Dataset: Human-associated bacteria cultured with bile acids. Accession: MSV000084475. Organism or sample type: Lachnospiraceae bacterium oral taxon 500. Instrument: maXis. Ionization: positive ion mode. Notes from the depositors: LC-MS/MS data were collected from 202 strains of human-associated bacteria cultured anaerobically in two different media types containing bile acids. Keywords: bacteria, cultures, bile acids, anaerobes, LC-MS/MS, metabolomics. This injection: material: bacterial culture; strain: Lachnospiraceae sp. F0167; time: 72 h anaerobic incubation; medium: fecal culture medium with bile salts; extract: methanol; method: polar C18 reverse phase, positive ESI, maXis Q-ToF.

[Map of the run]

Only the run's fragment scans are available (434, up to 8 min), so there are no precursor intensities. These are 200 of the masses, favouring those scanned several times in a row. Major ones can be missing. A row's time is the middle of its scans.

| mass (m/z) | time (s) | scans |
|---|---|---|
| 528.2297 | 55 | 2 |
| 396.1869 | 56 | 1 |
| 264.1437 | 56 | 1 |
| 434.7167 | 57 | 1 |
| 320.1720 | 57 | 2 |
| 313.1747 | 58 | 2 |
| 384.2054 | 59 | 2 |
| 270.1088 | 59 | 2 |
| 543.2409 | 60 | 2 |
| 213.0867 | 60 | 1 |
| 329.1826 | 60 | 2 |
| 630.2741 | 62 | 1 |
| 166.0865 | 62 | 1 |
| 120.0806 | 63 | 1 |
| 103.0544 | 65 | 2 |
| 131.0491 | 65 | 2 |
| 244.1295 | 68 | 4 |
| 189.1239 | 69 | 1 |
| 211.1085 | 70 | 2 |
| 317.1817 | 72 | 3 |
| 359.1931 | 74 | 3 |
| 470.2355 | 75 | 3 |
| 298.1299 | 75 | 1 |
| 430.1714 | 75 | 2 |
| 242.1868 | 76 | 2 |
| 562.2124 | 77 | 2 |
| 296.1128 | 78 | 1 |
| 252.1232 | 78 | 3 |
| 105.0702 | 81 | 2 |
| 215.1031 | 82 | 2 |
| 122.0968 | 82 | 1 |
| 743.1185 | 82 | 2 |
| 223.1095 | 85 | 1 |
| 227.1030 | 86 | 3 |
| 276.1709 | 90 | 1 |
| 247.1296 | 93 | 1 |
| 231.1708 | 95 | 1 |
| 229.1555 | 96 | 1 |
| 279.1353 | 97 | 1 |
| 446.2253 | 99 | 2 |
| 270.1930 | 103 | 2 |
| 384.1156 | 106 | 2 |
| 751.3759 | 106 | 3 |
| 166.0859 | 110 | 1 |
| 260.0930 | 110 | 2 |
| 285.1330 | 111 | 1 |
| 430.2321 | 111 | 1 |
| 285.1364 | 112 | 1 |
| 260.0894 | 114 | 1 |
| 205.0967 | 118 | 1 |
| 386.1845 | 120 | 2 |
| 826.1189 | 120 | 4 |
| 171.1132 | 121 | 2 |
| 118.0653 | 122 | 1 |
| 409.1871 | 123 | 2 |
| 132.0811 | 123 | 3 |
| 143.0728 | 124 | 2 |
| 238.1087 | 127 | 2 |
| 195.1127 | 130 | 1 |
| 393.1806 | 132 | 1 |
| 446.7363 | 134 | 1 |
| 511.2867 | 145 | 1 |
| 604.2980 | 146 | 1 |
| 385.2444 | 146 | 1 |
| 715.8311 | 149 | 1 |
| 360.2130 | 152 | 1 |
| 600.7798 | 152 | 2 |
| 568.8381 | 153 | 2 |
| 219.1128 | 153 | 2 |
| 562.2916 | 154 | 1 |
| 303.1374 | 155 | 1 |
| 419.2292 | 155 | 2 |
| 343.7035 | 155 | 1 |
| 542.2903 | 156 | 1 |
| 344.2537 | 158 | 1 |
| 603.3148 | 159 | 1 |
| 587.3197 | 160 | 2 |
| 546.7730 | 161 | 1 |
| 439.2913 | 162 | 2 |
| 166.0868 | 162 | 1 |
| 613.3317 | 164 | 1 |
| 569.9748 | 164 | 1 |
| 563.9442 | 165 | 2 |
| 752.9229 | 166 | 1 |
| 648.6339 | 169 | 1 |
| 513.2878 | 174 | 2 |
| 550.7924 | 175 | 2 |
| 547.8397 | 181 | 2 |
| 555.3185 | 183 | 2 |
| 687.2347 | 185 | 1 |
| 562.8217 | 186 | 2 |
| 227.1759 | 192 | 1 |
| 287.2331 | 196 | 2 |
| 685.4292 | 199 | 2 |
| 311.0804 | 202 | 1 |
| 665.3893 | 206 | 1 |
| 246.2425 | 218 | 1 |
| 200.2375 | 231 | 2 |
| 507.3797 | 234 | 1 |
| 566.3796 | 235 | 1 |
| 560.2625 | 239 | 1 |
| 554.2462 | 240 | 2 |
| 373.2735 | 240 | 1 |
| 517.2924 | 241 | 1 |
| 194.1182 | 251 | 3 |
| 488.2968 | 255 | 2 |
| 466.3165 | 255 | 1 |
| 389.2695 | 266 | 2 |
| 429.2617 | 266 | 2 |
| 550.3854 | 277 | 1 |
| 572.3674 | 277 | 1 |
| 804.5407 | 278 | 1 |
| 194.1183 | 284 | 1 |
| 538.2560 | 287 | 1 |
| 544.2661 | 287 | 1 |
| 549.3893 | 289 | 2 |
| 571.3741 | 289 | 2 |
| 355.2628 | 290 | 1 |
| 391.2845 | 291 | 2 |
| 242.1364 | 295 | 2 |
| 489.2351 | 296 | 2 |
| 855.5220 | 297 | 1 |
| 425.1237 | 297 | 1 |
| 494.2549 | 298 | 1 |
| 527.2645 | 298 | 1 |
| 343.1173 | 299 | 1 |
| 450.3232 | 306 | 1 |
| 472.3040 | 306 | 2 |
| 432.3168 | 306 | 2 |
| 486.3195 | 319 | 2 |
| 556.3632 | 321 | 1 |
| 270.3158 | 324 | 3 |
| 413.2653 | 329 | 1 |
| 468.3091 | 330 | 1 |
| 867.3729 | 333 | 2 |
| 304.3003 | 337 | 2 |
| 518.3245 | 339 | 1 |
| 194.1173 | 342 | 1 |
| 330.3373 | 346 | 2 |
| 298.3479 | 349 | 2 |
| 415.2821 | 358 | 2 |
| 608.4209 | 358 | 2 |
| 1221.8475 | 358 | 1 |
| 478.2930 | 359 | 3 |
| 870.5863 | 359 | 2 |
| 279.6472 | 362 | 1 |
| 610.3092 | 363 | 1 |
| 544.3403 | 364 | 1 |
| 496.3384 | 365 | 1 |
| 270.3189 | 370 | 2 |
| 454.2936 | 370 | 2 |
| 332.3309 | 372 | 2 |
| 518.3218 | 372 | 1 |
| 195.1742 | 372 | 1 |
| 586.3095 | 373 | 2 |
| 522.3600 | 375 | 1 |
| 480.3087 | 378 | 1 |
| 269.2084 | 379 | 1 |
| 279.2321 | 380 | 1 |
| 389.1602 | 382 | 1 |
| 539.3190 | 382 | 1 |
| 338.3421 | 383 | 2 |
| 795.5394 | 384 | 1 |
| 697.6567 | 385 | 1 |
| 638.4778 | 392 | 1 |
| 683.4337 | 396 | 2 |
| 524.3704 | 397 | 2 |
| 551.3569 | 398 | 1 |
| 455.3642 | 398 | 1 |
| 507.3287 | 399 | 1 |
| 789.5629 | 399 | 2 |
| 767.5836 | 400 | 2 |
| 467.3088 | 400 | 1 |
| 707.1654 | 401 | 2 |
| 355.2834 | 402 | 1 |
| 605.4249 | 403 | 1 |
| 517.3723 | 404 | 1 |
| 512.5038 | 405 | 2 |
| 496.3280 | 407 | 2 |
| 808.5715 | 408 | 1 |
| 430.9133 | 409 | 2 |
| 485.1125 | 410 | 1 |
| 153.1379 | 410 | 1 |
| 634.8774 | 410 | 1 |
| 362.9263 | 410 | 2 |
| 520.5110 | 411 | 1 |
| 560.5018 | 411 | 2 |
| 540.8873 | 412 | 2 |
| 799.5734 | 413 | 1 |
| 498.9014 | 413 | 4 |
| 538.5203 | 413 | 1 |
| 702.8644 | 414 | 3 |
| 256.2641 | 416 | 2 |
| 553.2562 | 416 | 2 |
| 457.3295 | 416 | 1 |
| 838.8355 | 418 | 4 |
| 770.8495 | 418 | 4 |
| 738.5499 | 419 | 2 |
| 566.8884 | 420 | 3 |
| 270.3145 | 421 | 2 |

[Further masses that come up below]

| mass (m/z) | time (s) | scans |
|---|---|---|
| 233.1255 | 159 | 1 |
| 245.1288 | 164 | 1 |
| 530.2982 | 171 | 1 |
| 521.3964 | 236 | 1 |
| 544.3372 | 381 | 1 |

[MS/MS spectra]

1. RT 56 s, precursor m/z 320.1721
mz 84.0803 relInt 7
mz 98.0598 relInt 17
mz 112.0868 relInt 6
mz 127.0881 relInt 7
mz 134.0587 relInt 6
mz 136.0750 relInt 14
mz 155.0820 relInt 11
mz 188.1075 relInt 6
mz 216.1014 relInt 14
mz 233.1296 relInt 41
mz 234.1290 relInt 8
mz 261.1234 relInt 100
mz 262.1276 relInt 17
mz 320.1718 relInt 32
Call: [M+H]+ of C15H21N5O3; a weak lead is N=C(N)NCCCC1NC(=O)C(Cc2ccc(O)cc2)NC1=O or something close to it. (p = 0.68).
Fragment ions:
  m/z 320.1718 C15H22N5O3+ (precursor)
  m/z 261.1234 C14H17N2O3+ (loss of CH5N3)
  m/z 233.1296 C13H17N2O2+ (loss of C2H5N3O)
  m/z 216.1014 C13H14NO2+
  m/z 188.1075 C12H14NO+
  m/z 155.0820 C7H11N2O2+
  m/z 112.0868 C5H10N3+
  m/z 98.0598 C5H8NO+
  m/z 84.0803 C5H10N+

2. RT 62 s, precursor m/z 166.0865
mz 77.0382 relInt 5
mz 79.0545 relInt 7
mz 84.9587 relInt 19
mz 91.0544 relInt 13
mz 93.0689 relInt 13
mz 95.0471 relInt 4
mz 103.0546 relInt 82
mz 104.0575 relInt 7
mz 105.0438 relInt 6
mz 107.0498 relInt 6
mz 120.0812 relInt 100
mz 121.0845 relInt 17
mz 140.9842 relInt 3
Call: [M+H]+ of C9H11NO2; probably Phenylalanine, NC(Cc1ccccc1)C(=O)O or a near isomer. (p = 0.72). Likely class: Carboxylic acids and derivatives.
Possible structures for C9H11NO2 [M+H]+ (probability):
  Phenylalanine, NC(Cc1ccccc1)C(=O)O 0.46
  something else 0.54
Fragment ions:
  m/z 120.0812 C8H10N+ (loss of CH2O2)
  m/z 107.0498 C7H7O+ (loss of C2H5NO)
  m/z 103.0546 C8H7+ (loss of CH5NO2)
  m/z 91.0544 C7H7+ (loss of C2H5NO2)
  m/z 79.0545 C6H7+ (loss of C3H5NO2)
  m/z 77.0382 C6H5+ (loss of C3H7NO2)

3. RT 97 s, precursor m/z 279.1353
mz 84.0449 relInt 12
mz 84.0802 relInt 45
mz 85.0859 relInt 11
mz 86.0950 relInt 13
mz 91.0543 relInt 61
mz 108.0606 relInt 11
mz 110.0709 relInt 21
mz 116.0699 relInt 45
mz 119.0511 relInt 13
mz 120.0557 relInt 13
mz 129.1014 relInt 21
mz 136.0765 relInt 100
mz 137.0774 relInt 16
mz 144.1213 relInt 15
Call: [M+H]+ of C14H18N2O4; a weak lead is tyrosyl-proline, NC(Cc1ccc(O)cc1)C(=O)N1CCCC1C(=O)O or something close to it. (p = 0.53). Likely class: Carboxylic acids and derivatives. This scan alone may not settle the call.
Possible structures for C14H18N2O4 [M+H]+ (probability):
  tyrosyl-proline, NC(Cc1ccc(O)cc1)C(=O)N1CCCC1C(=O)O 0.16
  something else 0.84
Fragment ions:
  m/z 136.0765 C8H10NO+
  m/z 116.0699 C5H10NO2+
  m/z 91.0543 C7H7+
  m/z 84.0802 C5H10N+
  m/z 84.0449 C4H6NO+

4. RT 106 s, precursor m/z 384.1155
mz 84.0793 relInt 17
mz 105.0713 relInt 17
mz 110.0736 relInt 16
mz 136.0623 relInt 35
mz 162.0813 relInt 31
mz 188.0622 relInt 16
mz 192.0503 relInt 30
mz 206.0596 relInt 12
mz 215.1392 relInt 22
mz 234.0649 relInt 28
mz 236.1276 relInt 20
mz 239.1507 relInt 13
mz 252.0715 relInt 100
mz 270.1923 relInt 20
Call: [M+H]+ of C14H17N5O8; best candidate, uncertain: S-N6-succinyladenosine, O=C(O)CC(Nc1ncnc2c1ncn2C1OC(CO)C(O)C1O)C(=O)O. (p = 0.54).
Possible structures for C14H17N5O8 [M+H]+ (probability):
  S-N6-succinyladenosine, O=C(O)CC(Nc1ncnc2c1ncn2C1OC(CO)C(O)C1O)C(=O)O 0.54
  something else 0.46
Fragment ions:
  m/z 252.0715 C8H14NO8+
  m/z 234.0649 C11H10N2O4+•
  m/z 192.0503 C6H10NO6+
  m/z 136.0623 C5H6N5+

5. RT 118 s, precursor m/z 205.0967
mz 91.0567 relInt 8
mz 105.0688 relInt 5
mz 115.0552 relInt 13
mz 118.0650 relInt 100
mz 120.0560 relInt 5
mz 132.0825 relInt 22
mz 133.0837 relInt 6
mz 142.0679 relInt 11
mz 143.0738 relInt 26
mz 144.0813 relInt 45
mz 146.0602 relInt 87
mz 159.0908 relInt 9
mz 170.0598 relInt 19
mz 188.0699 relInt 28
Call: Putatively Tryptophan (C11H12N2O2, [M+H]+): NC(Cc1c[nH]c2ccccc12)C(=O)O. (Indoles and derivatives).
Fragment ions:
  m/z 170.0598 C11H8NO+ (loss of H2O + NH3)
  m/z 146.0602 C9H8NO+ (loss of C2H5NO)
  m/z 144.0813 C10H10N+ (loss of CH3NO2)
  m/z 143.0738 C10H9N+•
  m/z 118.0650 C8H8N+ (loss of C3H5NO2)
  m/z 115.0552 C9H7+ (loss of C2H6N2O2)

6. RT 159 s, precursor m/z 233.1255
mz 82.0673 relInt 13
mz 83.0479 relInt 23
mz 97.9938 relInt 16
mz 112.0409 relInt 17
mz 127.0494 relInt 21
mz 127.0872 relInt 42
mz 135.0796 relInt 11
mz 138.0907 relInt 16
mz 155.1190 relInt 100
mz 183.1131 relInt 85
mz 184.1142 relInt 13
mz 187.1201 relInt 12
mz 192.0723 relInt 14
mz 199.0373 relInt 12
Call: [M+Na]+ of C11H18N2O2; a weak lead is Cyclo(proline-leucine), CC(C)CC1NC(=O)C2CCCN2C1=O or something close to it. Another ion of the same compound would help confirm this. (p = 0.69).
Fragment ions:
  m/z 187.1201 C10H16N2Na+ (loss of CH2O2)
  m/z 183.1131 C9H15N2O2+ (loss of C2H3Na)
  m/z 155.1190 C8H15N2O+ (loss of C3H3NaO)
  m/z 138.0907 C8H12NO+ (loss of C3H6NNaO)
  m/z 127.0872 C6H11N2O+
  m/z 83.0479 C3H8NaO+

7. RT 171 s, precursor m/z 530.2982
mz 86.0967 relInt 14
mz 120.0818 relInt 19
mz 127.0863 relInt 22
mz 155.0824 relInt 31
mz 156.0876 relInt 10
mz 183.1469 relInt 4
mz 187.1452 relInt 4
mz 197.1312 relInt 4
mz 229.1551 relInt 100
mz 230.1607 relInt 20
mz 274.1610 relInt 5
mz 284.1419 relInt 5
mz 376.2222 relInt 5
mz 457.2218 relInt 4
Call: [M+H]+ of C27H39N5O6; a weak lead is CCC(C)C(NC(=O)C1CCCN1C(=O)C(Cc1ccccc1)NC(=O)C1CCCN1C(=O)CN)C(=O)O or something close to it. (p = 0.52). Likely class: Polypeptides.
Possible structures for C27H39N5O6 [M+H]+ (probability):
  CCC(C)C(NC(=O)C1CCCN1C(=O)C(Cc1ccccc1)NC(=O)C1CCCN1C(=O)CN)C(=O)O 0.20
  CC(C)CC(NC(=O)C1CCCN1C(=O)C(Cc1ccccc1)NC(=O)C1CCCN1C(=O)CN)C(=O)O 0.13
  something else 0.67
Fragment ions:
  m/z 376.2222 C20H30N3O4+
  m/z 229.1551 C11H21N2O3+
  m/z 187.1452 C9H19N2O2+
  m/z 155.0824 C7H11N2O2+
  m/z 127.0863 C6H11N2O+
  m/z 120.0818 C8H10N+
  m/z 86.0967 C5H12N+

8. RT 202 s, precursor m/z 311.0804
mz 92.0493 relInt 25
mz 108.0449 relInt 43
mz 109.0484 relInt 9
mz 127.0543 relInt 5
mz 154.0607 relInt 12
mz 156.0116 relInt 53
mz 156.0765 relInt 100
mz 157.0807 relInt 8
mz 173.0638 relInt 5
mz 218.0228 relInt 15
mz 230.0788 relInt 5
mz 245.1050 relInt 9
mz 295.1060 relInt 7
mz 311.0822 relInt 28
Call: [M+H]+ of C12H14N4O4S. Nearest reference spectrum Sulfadimethoxine, COc1cc(NS(=O)(=O)c2ccc(N)cc2)nc(OC)n1; the fit is partial, so an isomer is as likely. The spectrum does not separate it from Sulfadoxine (COc1ncnc(NS(=O)(=O)c2ccc(N)cc2)c1OC). Compound class: Benzenoids / Benzene and substituted derivatives.
Fragment ions:
  m/z 311.0822 C12H15N4O4S+ (precursor)
  m/z 245.1050 C12H13N4O2+ (loss of H2O2S)
  m/z 218.0228 C6H8N3O4S+ (loss of C6H7N)
  m/z 173.0638 C8H13O2S+
  m/z 156.0765 C6H10N3O2+
  m/z 156.0116 C6H6NO2S+
  m/z 154.0607 C6H8N3O2+
  m/z 127.0543 C10H7+
  m/z 108.0449 C6H6NO+
  m/z 92.0493 C6H6N+

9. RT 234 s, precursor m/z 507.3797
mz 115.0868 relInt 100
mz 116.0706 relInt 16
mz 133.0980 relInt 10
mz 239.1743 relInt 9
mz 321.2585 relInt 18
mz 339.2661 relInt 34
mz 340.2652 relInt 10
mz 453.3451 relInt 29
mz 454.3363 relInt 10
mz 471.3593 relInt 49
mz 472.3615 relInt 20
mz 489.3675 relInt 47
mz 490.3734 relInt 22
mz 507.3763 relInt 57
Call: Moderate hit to Ornithine-DCA, C12CC(O)C3(C)C(C(C)CCC(=O)NC(CCCN)C(=O)O)CCC3C1CCC1CC(O)CCC12C; C29H50N2O5 as [M+H]+. The formula is firmer than the structure. The spectrum does not separate it from Ornithine-UDCA (CC(CCC(=O)NC(CCCN)C(=O)O)C1CCC2C3C(O)CC4CC(O)CCC4(C)C3CCC12C).
Fragment ions:
  m/z 507.3763 C29H51N2O5+ (precursor)
  m/z 489.3675 C29H49N2O4+ (loss of H2O)
  m/z 471.3593 C29H47N2O3+ (loss of 2 H2O)
  m/z 453.3451 C26H47NO5+•
  m/z 339.2661 C19H35N2O3+
  m/z 133.0980 C5H13N2O2+
  m/z 116.0706 C5H10NO2+
  m/z 115.0868 C5H11N2O+

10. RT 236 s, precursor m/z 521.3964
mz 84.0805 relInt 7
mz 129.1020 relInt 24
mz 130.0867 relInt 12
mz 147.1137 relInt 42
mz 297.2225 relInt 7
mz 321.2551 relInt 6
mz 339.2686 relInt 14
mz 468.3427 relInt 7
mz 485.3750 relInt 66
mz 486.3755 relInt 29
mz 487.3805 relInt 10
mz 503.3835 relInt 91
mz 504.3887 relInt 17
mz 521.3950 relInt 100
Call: Level 3: C30H52N2O5 | [M+H]+ | Lys-DCA or isomer | CC(CCC(=O)NC(CCCCN)C(=O)O)C1CCC2C3CCC4CC(O)CCC4(C)C3CC(O)C12C Ambiguous: Lys-CDCA (CC(CCC(=O)NC(CCCCN)C(=O)O)C1CCC2C3C(O)CC4CC(O)CCC4(C)C3CCC12C) fits too.
Fragment ions:
  m/z 521.3950 C30H53N2O5+ (precursor)
  m/z 503.3835 C30H51N2O4+ (loss of H2O)
  m/z 485.3750 C30H49N2O3+ (loss of 2 H2O)
  m/z 147.1137 C6H15N2O2+
  m/z 130.0867 C6H12NO2+
  m/z 129.1020 C6H13N2O+
  m/z 84.0805 C5H10N+

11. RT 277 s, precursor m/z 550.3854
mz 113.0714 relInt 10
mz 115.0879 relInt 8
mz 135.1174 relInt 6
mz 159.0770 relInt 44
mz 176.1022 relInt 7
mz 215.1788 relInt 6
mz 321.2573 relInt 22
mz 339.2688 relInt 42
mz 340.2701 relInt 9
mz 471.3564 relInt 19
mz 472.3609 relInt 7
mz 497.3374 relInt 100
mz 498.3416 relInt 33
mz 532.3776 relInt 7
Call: Level 2: Citrulline-DCA | C30H51N3O6 | [M+H]+ | CC(CCC(=O)NC(CCCNC(N)=O)C(=O)O)C1CCC2C3CCC4CC(O)CCC4(C)C3CC(O)C12C Alternative with the same formula: Citrulline-UDCA (CC(CCC(=O)NC(CCCNC(N)=O)C(=O)O)C1CCC2C3C(O)CC4CC(O)CCC4(C)C3CCC12C).
Fragment ions:
  m/z 532.3776 C30H50N3O5+ (loss of H2O)
  m/z 497.3374 C30H45N2O4+ (loss of 2 H2O + NH3)
  m/z 339.2688 C24H35O+
  m/z 159.0770 C6H11N2O3+
  m/z 135.1174 C10H15+
  m/z 113.0714 C5H9N2O+

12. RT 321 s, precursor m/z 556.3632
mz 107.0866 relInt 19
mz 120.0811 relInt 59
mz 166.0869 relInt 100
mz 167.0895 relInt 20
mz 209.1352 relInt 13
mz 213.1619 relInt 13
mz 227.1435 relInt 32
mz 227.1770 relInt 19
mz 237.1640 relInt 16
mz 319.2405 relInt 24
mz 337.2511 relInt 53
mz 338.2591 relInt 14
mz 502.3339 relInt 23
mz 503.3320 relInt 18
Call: [M+H]+ of C33H49NO6; a weak lead is Phe-CA, CC(CCC(=O)NC(Cc1ccccc1)C(=O)O)C1CCC2C3C(O)CC4CC(O)CCC4(C)C3CC(O)C12C or something close to it. This scan alone may not settle the call. (p = 0.69).
Possible structures for C33H49NO6 [M+H]+ (probability):
  Phe-CA, CC(CCC(=O)NC(Cc1ccccc1)C(=O)O)C1CCC2C3C(O)CC4CC(O)CCC4(C)C3CC(O)C12C 0.39
  COC(=O)C(NC(=O)CCC(C)C1CCC2C3C(O)CC4CC(O)CCC4(C)C3CC(O)C12C)c1ccccc1 0.10
  something else 0.51
Fragment ions:
  m/z 502.3339 C33H44NO3+ (loss of 3 H2O)
  m/z 237.1640 C18H21+
  m/z 227.1435 C16H19O+
  m/z 166.0869 C9H12NO2+
  m/z 120.0811 C8H10N+
  m/z 107.0866 C8H11+

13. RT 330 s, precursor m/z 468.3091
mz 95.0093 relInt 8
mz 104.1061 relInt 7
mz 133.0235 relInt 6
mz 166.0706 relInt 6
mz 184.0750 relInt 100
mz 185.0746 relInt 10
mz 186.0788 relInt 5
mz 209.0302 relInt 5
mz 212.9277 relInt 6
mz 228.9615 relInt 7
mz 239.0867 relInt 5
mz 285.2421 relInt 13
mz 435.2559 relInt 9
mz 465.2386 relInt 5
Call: Level 3: LPC 14:0 | C22H46NO7P | [M+H]+.
Fragment ions:
  m/z 285.2421 C17H33O3+

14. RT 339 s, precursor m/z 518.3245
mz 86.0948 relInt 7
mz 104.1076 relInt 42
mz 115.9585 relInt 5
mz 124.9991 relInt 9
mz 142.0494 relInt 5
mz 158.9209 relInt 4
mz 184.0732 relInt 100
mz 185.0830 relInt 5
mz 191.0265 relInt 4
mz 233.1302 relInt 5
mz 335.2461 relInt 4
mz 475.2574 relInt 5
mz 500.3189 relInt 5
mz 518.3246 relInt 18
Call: Level 3: LPC 18:3 | C26H48NO7P | [M+H]+.
Fragment ions:
  m/z 518.3246 C26H49NO7P+ (precursor)
  m/z 233.1302 C11H22O3P+
  m/z 184.0732 C5H15NO4P+
  m/z 142.0494 C6H8NO3+
  m/z 104.1076 C5H14NO+

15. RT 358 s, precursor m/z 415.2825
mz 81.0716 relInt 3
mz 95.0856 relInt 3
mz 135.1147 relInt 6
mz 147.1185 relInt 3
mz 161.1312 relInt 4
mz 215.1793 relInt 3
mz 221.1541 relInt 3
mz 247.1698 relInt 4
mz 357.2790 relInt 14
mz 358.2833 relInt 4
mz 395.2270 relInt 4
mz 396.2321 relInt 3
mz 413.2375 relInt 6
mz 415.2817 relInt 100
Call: [M+Na]+ of C24H40O4: ChenoDeoxyCholic acid, CC(CCC(=O)O)C1CCC2C3C(O)CC4CC(O)CCC4(C)C3CCC12C, or an isomer much like it. (p = 0.92). Likely class: Steroids and steroid derivatives.
Fragment ions:
  m/z 415.2817 C24H40NaO4+ (precursor)
  m/z 357.2790 C24H37O2+
  m/z 247.1698 C16H23O2+
  m/z 221.1541 C14H21O2+
  m/z 215.1793 C16H23+
  m/z 95.0856 C7H11+

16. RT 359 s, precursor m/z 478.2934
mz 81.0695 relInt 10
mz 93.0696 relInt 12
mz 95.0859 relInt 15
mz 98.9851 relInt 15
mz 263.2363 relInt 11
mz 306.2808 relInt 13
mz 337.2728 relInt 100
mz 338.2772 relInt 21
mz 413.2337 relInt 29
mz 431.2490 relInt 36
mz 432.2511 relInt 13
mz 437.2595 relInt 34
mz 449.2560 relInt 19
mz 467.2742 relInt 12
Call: Fragments are those of a lysophosphatidylethanolamine. Mass fits LPE 18:2, C23H44NO7P, as [M+H]+.
Fragment ions:
  m/z 413.2337 C21H36NO5P+•
  m/z 337.2728 C21H37O3+
  m/z 306.2808 C20H36NO+
  m/z 263.2363 C18H31O+
  m/z 98.9851 H4O4P+
  m/z 95.0859 C7H11+
  m/z 93.0696 C7H9+
  m/z 81.0695 C6H9+

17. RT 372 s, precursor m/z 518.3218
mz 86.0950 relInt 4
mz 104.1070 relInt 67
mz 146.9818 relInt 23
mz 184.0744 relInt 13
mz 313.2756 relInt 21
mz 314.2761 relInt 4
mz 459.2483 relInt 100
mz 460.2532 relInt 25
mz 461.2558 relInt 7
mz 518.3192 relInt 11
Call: [M+Na]+ of LPC 16:0, C24H50NO7P; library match, given at the level the spectrum supports. (lysophosphatidylcholine).
Fragment ions:
  m/z 518.3192 C24H50NNaO7P+ (precursor)
  m/z 459.2483 C21H41NaO7P+ (loss of C3H9N)
  m/z 313.2756 C19H37O3+
  m/z 146.9818 C2H5NaO4P+
  m/z 104.1070 C5H14NO+

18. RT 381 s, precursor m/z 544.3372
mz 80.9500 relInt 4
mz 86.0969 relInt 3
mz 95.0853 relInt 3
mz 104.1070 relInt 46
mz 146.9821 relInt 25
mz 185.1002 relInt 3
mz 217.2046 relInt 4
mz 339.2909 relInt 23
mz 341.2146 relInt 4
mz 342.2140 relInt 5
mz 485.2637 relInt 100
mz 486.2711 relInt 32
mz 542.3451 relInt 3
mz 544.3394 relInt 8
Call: C26H52NO7P, [M+Na]+: LPC 18:1 or an isomer (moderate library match). Class: lysophosphatidylcholine.
Fragment ions:
  m/z 544.3394 C26H52NNaO7P+ (precursor)
  m/z 485.2637 C23H43NaO7P+ (loss of C3H9N)
  m/z 339.2909 C21H39O3+
  m/z 146.9821 C2H5NaO4P+
  m/z 104.1070 C5H14NO+
  m/z 95.0853 C7H11+
  m/z 86.0969 C5H12N+

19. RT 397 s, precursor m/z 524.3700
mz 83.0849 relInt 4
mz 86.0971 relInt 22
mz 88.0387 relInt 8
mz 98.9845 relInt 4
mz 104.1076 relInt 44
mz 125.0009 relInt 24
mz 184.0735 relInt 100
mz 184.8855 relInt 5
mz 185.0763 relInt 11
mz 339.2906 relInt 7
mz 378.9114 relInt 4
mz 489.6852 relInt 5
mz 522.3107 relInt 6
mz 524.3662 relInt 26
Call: Fragments are those of a lysophosphatidylcholine. Mass fits LPC 18:0, C26H54NO7P, as [M+H]+.
Fragment ions:
  m/z 339.2906 C21H39O3+
  m/z 184.0735 C5H15NO4P+
  m/z 125.0009 C2H6O4P+
  m/z 104.1076 C5H14NO+
  m/z 98.9845 H4O4P+
  m/z 88.0387 C3H6NO2+
  m/z 86.0971 C5H12N+
  m/z 83.0849 C6H11+

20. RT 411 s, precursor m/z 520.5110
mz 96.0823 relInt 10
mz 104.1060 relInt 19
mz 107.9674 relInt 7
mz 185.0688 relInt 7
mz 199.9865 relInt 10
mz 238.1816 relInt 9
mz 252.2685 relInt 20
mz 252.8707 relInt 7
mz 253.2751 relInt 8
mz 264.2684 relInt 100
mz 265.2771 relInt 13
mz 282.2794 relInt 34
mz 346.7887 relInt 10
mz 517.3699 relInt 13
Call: Fragments are those of a ceramide. Mass fits Cer 18:1;O2/16:0, C34H67NO3, as [M+H-H2O]+.
Fragment ions:
  m/z 282.2794 C18H36NO+
  m/z 264.2684 C18H34N+
  m/z 252.2685 C17H34N+
  m/z 238.1816 C14H24NO2+

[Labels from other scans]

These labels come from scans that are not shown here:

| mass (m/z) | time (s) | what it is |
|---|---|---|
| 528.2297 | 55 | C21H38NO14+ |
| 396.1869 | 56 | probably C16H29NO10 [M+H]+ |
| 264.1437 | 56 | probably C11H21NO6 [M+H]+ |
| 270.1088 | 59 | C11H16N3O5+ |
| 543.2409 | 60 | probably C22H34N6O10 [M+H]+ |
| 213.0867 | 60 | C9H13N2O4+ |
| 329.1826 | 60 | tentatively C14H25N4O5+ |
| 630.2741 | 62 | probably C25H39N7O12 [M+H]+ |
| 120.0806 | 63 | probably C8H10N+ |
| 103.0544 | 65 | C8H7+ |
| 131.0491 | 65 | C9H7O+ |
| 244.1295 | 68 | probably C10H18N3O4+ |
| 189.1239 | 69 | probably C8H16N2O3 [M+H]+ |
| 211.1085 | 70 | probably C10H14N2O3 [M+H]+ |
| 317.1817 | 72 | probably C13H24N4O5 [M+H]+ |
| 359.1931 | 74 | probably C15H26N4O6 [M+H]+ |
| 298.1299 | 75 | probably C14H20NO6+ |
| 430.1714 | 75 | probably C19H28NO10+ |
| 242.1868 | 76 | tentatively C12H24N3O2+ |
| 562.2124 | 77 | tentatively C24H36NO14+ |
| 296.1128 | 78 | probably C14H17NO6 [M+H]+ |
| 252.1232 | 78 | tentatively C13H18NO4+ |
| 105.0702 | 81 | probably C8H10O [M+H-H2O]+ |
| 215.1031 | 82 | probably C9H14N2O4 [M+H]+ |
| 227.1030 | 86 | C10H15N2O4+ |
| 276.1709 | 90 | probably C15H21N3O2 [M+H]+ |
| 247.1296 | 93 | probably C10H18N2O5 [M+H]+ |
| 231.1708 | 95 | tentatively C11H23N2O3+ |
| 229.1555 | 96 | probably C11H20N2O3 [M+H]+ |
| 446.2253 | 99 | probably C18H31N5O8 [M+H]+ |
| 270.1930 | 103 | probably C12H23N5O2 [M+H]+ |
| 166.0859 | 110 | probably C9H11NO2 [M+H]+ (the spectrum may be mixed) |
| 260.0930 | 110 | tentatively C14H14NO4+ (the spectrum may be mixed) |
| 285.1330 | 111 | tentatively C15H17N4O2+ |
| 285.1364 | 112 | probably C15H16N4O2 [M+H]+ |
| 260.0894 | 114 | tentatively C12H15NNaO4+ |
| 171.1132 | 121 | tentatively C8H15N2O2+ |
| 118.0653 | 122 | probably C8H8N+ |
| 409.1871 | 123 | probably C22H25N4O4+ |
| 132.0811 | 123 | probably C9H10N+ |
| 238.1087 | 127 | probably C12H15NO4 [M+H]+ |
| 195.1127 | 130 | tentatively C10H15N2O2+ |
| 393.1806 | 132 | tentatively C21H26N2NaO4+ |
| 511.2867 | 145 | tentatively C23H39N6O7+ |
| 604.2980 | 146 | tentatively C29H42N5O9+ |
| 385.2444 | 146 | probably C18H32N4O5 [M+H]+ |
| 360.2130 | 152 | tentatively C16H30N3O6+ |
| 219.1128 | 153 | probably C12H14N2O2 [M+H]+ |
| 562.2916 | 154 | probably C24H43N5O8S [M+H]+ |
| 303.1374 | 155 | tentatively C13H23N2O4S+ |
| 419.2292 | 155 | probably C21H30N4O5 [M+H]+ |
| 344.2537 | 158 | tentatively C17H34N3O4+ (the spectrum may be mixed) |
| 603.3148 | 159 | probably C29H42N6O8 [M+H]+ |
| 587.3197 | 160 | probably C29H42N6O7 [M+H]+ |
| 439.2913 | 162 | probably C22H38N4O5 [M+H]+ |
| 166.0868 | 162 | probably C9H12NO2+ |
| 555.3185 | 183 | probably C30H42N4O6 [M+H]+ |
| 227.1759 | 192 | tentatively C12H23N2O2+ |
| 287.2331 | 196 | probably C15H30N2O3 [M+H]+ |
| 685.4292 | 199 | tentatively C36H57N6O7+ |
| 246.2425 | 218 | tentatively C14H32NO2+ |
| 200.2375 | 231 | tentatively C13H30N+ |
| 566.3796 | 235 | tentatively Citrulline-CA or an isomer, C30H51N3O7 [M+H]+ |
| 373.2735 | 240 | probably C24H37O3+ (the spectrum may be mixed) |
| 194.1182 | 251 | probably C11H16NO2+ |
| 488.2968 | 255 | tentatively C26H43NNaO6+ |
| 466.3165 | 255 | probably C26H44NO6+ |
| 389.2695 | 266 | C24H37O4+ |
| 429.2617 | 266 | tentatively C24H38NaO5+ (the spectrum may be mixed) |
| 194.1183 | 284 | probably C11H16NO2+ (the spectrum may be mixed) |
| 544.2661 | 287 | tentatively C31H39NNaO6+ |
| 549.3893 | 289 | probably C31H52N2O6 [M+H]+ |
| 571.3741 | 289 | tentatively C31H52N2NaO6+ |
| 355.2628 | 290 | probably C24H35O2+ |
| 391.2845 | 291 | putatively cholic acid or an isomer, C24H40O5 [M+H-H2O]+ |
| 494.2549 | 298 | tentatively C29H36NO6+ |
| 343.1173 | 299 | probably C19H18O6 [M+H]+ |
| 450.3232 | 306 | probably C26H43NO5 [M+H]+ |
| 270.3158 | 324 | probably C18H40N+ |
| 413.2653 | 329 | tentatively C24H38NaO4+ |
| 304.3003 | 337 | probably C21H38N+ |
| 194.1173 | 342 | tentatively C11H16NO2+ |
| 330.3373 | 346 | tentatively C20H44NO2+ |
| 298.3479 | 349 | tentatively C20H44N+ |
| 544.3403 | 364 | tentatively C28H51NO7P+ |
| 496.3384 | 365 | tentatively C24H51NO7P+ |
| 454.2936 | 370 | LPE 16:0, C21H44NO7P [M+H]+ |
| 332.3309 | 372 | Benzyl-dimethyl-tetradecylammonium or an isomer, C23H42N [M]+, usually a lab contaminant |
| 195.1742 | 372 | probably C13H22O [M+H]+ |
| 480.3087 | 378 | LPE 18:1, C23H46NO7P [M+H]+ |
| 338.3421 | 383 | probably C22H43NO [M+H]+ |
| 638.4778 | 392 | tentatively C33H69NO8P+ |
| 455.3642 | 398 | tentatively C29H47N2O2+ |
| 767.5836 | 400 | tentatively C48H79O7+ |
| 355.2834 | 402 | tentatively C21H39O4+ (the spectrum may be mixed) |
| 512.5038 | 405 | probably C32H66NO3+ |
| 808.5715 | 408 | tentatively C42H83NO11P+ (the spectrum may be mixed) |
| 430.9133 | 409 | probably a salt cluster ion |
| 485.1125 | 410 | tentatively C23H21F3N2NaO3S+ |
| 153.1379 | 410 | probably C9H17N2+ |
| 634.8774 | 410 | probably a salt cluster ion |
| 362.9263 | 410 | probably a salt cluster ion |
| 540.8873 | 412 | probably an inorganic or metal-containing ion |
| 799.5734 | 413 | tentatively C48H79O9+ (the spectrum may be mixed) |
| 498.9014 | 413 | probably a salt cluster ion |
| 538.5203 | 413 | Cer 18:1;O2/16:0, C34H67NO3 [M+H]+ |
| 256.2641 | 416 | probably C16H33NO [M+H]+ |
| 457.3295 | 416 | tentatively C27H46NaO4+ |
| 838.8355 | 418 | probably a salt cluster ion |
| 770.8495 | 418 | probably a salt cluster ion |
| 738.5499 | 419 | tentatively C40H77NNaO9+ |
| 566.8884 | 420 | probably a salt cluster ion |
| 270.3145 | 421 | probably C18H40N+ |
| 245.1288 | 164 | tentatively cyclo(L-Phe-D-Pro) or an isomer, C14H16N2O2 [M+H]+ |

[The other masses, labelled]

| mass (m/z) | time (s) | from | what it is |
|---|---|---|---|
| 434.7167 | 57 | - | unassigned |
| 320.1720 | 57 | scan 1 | tentatively N=C(N)NCCCC1NC(=O)C(Cc2ccc(O)cc2)NC1=O or an isomer, C15H21N5O3 [M+H]+ |
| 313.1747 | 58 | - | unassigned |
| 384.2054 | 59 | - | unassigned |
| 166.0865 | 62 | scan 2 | likely Phenylalanine or an isomer, C9H11NO2 [M+H]+ |
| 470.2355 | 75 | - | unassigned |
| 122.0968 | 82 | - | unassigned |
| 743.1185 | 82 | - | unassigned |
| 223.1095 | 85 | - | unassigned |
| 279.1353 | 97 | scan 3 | tentatively tyrosyl-proline or an isomer, C14H18N2O4 [M+H]+ |
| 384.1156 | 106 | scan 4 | tentatively S-N6-succinyladenosine, C14H17N5O8 [M+H]+ |
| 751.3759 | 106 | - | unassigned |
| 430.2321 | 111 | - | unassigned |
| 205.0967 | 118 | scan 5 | putatively Tryptophan, C11H12N2O2 [M+H]+ |
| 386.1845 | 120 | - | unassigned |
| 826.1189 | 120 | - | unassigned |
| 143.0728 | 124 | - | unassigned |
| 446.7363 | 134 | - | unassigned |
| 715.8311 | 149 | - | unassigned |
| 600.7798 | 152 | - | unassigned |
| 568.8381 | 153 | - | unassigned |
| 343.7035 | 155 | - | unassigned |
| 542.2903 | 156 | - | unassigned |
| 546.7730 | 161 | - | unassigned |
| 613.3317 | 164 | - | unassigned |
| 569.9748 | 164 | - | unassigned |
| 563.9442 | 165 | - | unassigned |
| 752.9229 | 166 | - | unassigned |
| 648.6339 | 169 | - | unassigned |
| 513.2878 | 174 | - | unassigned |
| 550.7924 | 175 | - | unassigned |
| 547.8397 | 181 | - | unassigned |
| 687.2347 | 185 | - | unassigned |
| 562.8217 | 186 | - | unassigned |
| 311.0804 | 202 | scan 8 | tentatively Sulfadimethoxine or an isomer, C12H14N4O4S [M+H]+, often an added standard |
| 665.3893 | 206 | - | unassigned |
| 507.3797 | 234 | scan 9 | tentatively Ornithine-DCA or an isomer, C29H50N2O5 [M+H]+ |
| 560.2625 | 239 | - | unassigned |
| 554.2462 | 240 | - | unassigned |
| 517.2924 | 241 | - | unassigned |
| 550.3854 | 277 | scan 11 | putatively Citrulline-DCA or an isomer, C30H51N3O6 [M+H]+ |
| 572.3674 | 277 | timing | probably [M+Na]+ of the molecule that gives 550.3854 (putatively Citrulline-DCA or an isomer) |
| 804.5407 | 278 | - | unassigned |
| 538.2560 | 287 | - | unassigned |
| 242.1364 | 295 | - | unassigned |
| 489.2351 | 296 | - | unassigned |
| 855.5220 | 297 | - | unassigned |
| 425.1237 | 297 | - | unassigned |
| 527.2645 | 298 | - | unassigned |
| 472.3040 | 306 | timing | probably [M+Na]+ of the molecule that gives 450.3232 (C26H43NO5) |
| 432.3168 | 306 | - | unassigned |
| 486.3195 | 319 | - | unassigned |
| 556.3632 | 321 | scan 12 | tentatively Phe-CA or an isomer, C33H49NO6 [M+H]+ |
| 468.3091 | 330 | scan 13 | LPC 14:0, C22H46NO7P [M+H]+ |
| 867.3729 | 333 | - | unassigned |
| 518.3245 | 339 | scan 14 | LPC 18:3, C26H48NO7P [M+H]+ |
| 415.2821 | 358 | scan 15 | ChenoDeoxyCholic acid or an isomer, C24H40O4 [M+Na]+ |
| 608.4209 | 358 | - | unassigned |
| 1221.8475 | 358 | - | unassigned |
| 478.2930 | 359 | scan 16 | LPE 18:2, C23H44NO7P [M+H]+ |
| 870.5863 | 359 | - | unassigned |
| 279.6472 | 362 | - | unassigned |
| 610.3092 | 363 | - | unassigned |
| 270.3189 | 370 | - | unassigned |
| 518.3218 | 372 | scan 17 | putatively LPC 16:0, C24H50NO7P [M+Na]+ |
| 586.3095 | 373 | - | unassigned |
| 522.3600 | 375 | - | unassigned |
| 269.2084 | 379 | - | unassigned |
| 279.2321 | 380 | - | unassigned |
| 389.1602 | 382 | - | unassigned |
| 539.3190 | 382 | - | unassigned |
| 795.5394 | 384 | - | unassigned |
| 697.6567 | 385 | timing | probably [2M+Na]+ of the molecule that gives 338.3421 (C22H43NO) |
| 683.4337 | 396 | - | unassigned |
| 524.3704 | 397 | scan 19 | LPC 18:0, C26H54NO7P [M+H]+ |
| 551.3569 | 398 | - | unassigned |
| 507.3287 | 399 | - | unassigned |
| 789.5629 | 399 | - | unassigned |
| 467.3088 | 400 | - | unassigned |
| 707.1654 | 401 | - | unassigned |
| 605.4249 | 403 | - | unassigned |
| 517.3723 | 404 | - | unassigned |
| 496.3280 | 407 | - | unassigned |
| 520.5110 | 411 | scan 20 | Cer 18:1;O2/16:0, C34H67NO3 [M+H-H2O]+ |
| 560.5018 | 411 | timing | probably [M+Na]+ of the molecule that gives 538.5203 (Cer 18:1;O2/16:0) |
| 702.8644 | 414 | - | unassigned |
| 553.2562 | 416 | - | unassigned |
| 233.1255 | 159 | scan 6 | tentatively Cyclo(proline-leucine) or an isomer, C11H18N2O2 [M+Na]+ |
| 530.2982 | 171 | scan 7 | tentatively CCC(C)C(NC(=O)C1CCCN1C(=O)C(Cc1ccccc1)NC(=O)C1CCCN1C(=O)CN)C(=O)O or an isomer, C27H39N5O6 [M+H]+ |
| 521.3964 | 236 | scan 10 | tentatively Lys-DCA or an isomer, C30H52N2O5 [M+H]+ |
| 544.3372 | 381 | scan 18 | tentatively LPC 18:1 or an isomer, C26H52NO7P [M+Na]+ |

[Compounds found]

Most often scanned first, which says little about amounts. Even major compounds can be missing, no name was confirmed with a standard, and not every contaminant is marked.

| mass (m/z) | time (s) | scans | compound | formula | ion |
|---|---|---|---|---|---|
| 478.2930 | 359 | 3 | LPE 18:2 | C23H44NO7P | [M+H]+ |
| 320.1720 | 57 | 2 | tentatively N=C(N)NCCCC1NC(=O)C(Cc2ccc(O)cc2)NC1=O or an isomer | C15H21N5O3 | [M+H]+ |
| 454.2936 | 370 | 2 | LPE 16:0 | C21H44NO7P | [M+H]+ |
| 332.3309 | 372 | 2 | Benzyl-dimethyl-tetradecylammonium or an isomer, usually a lab contaminant | C23H42N | [M]+ |
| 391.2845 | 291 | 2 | putatively cholic acid or an isomer | C24H40O5 | [M+H-H2O]+ |
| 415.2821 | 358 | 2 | ChenoDeoxyCholic acid or an isomer | C24H40O4 | [M+Na]+ |
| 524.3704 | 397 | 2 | LPC 18:0 | C26H54NO7P | [M+H]+ |
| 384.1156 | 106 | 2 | tentatively S-N6-succinyladenosine | C14H17N5O8 | [M+H]+ |
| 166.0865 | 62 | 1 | likely Phenylalanine or an isomer | C9H11NO2 | [M+H]+ |
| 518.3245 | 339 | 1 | LPC 18:3 | C26H48NO7P | [M+H]+ |
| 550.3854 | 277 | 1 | putatively Citrulline-DCA or an isomer | C30H51N3O6 | [M+H]+ |
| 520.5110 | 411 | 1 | Cer 18:1;O2/16:0 | C34H67NO3 | [M+H-H2O]+ |
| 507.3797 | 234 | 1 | tentatively Ornithine-DCA or an isomer | C29H50N2O5 | [M+H]+ |
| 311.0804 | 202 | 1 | tentatively Sulfadimethoxine or an isomer, often an added standard | C12H14N4O4S | [M+H]+ |
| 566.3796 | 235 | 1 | tentatively Citrulline-CA or an isomer | C30H51N3O7 | [M+H]+ |
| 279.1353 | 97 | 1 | tentatively tyrosyl-proline or an isomer | C14H18N2O4 | [M+H]+ |
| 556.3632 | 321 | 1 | tentatively Phe-CA or an isomer | C33H49NO6 | [M+H]+ |
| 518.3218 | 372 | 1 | putatively LPC 16:0 | C24H50NO7P | [M+Na]+ |
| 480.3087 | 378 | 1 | LPE 18:1 | C23H46NO7P | [M+H]+ |
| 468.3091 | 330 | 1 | LPC 14:0 | C22H46NO7P | [M+H]+ |
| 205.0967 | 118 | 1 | putatively Tryptophan | C11H12N2O2 | [M+H]+ |
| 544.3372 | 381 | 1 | tentatively LPC 18:1 or an isomer | C26H52NO7P | [M+Na]+ |
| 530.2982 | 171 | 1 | tentatively CCC(C)C(NC(=O)C1CCCN1C(=O)C(Cc1ccccc1)NC(=O)C1CCCN1C(=O)CN)C(=O)O or an isomer | C27H39N5O6 | [M+H]+ |
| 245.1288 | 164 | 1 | tentatively cyclo(L-Phe-D-Pro) or an isomer | C14H16N2O2 | [M+H]+ |
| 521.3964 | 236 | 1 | tentatively Lys-DCA or an isomer | C30H52N2O5 | [M+H]+ |
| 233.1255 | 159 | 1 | tentatively Cyclo(proline-leucine) or an isomer | C11H18N2O2 | [M+Na]+ |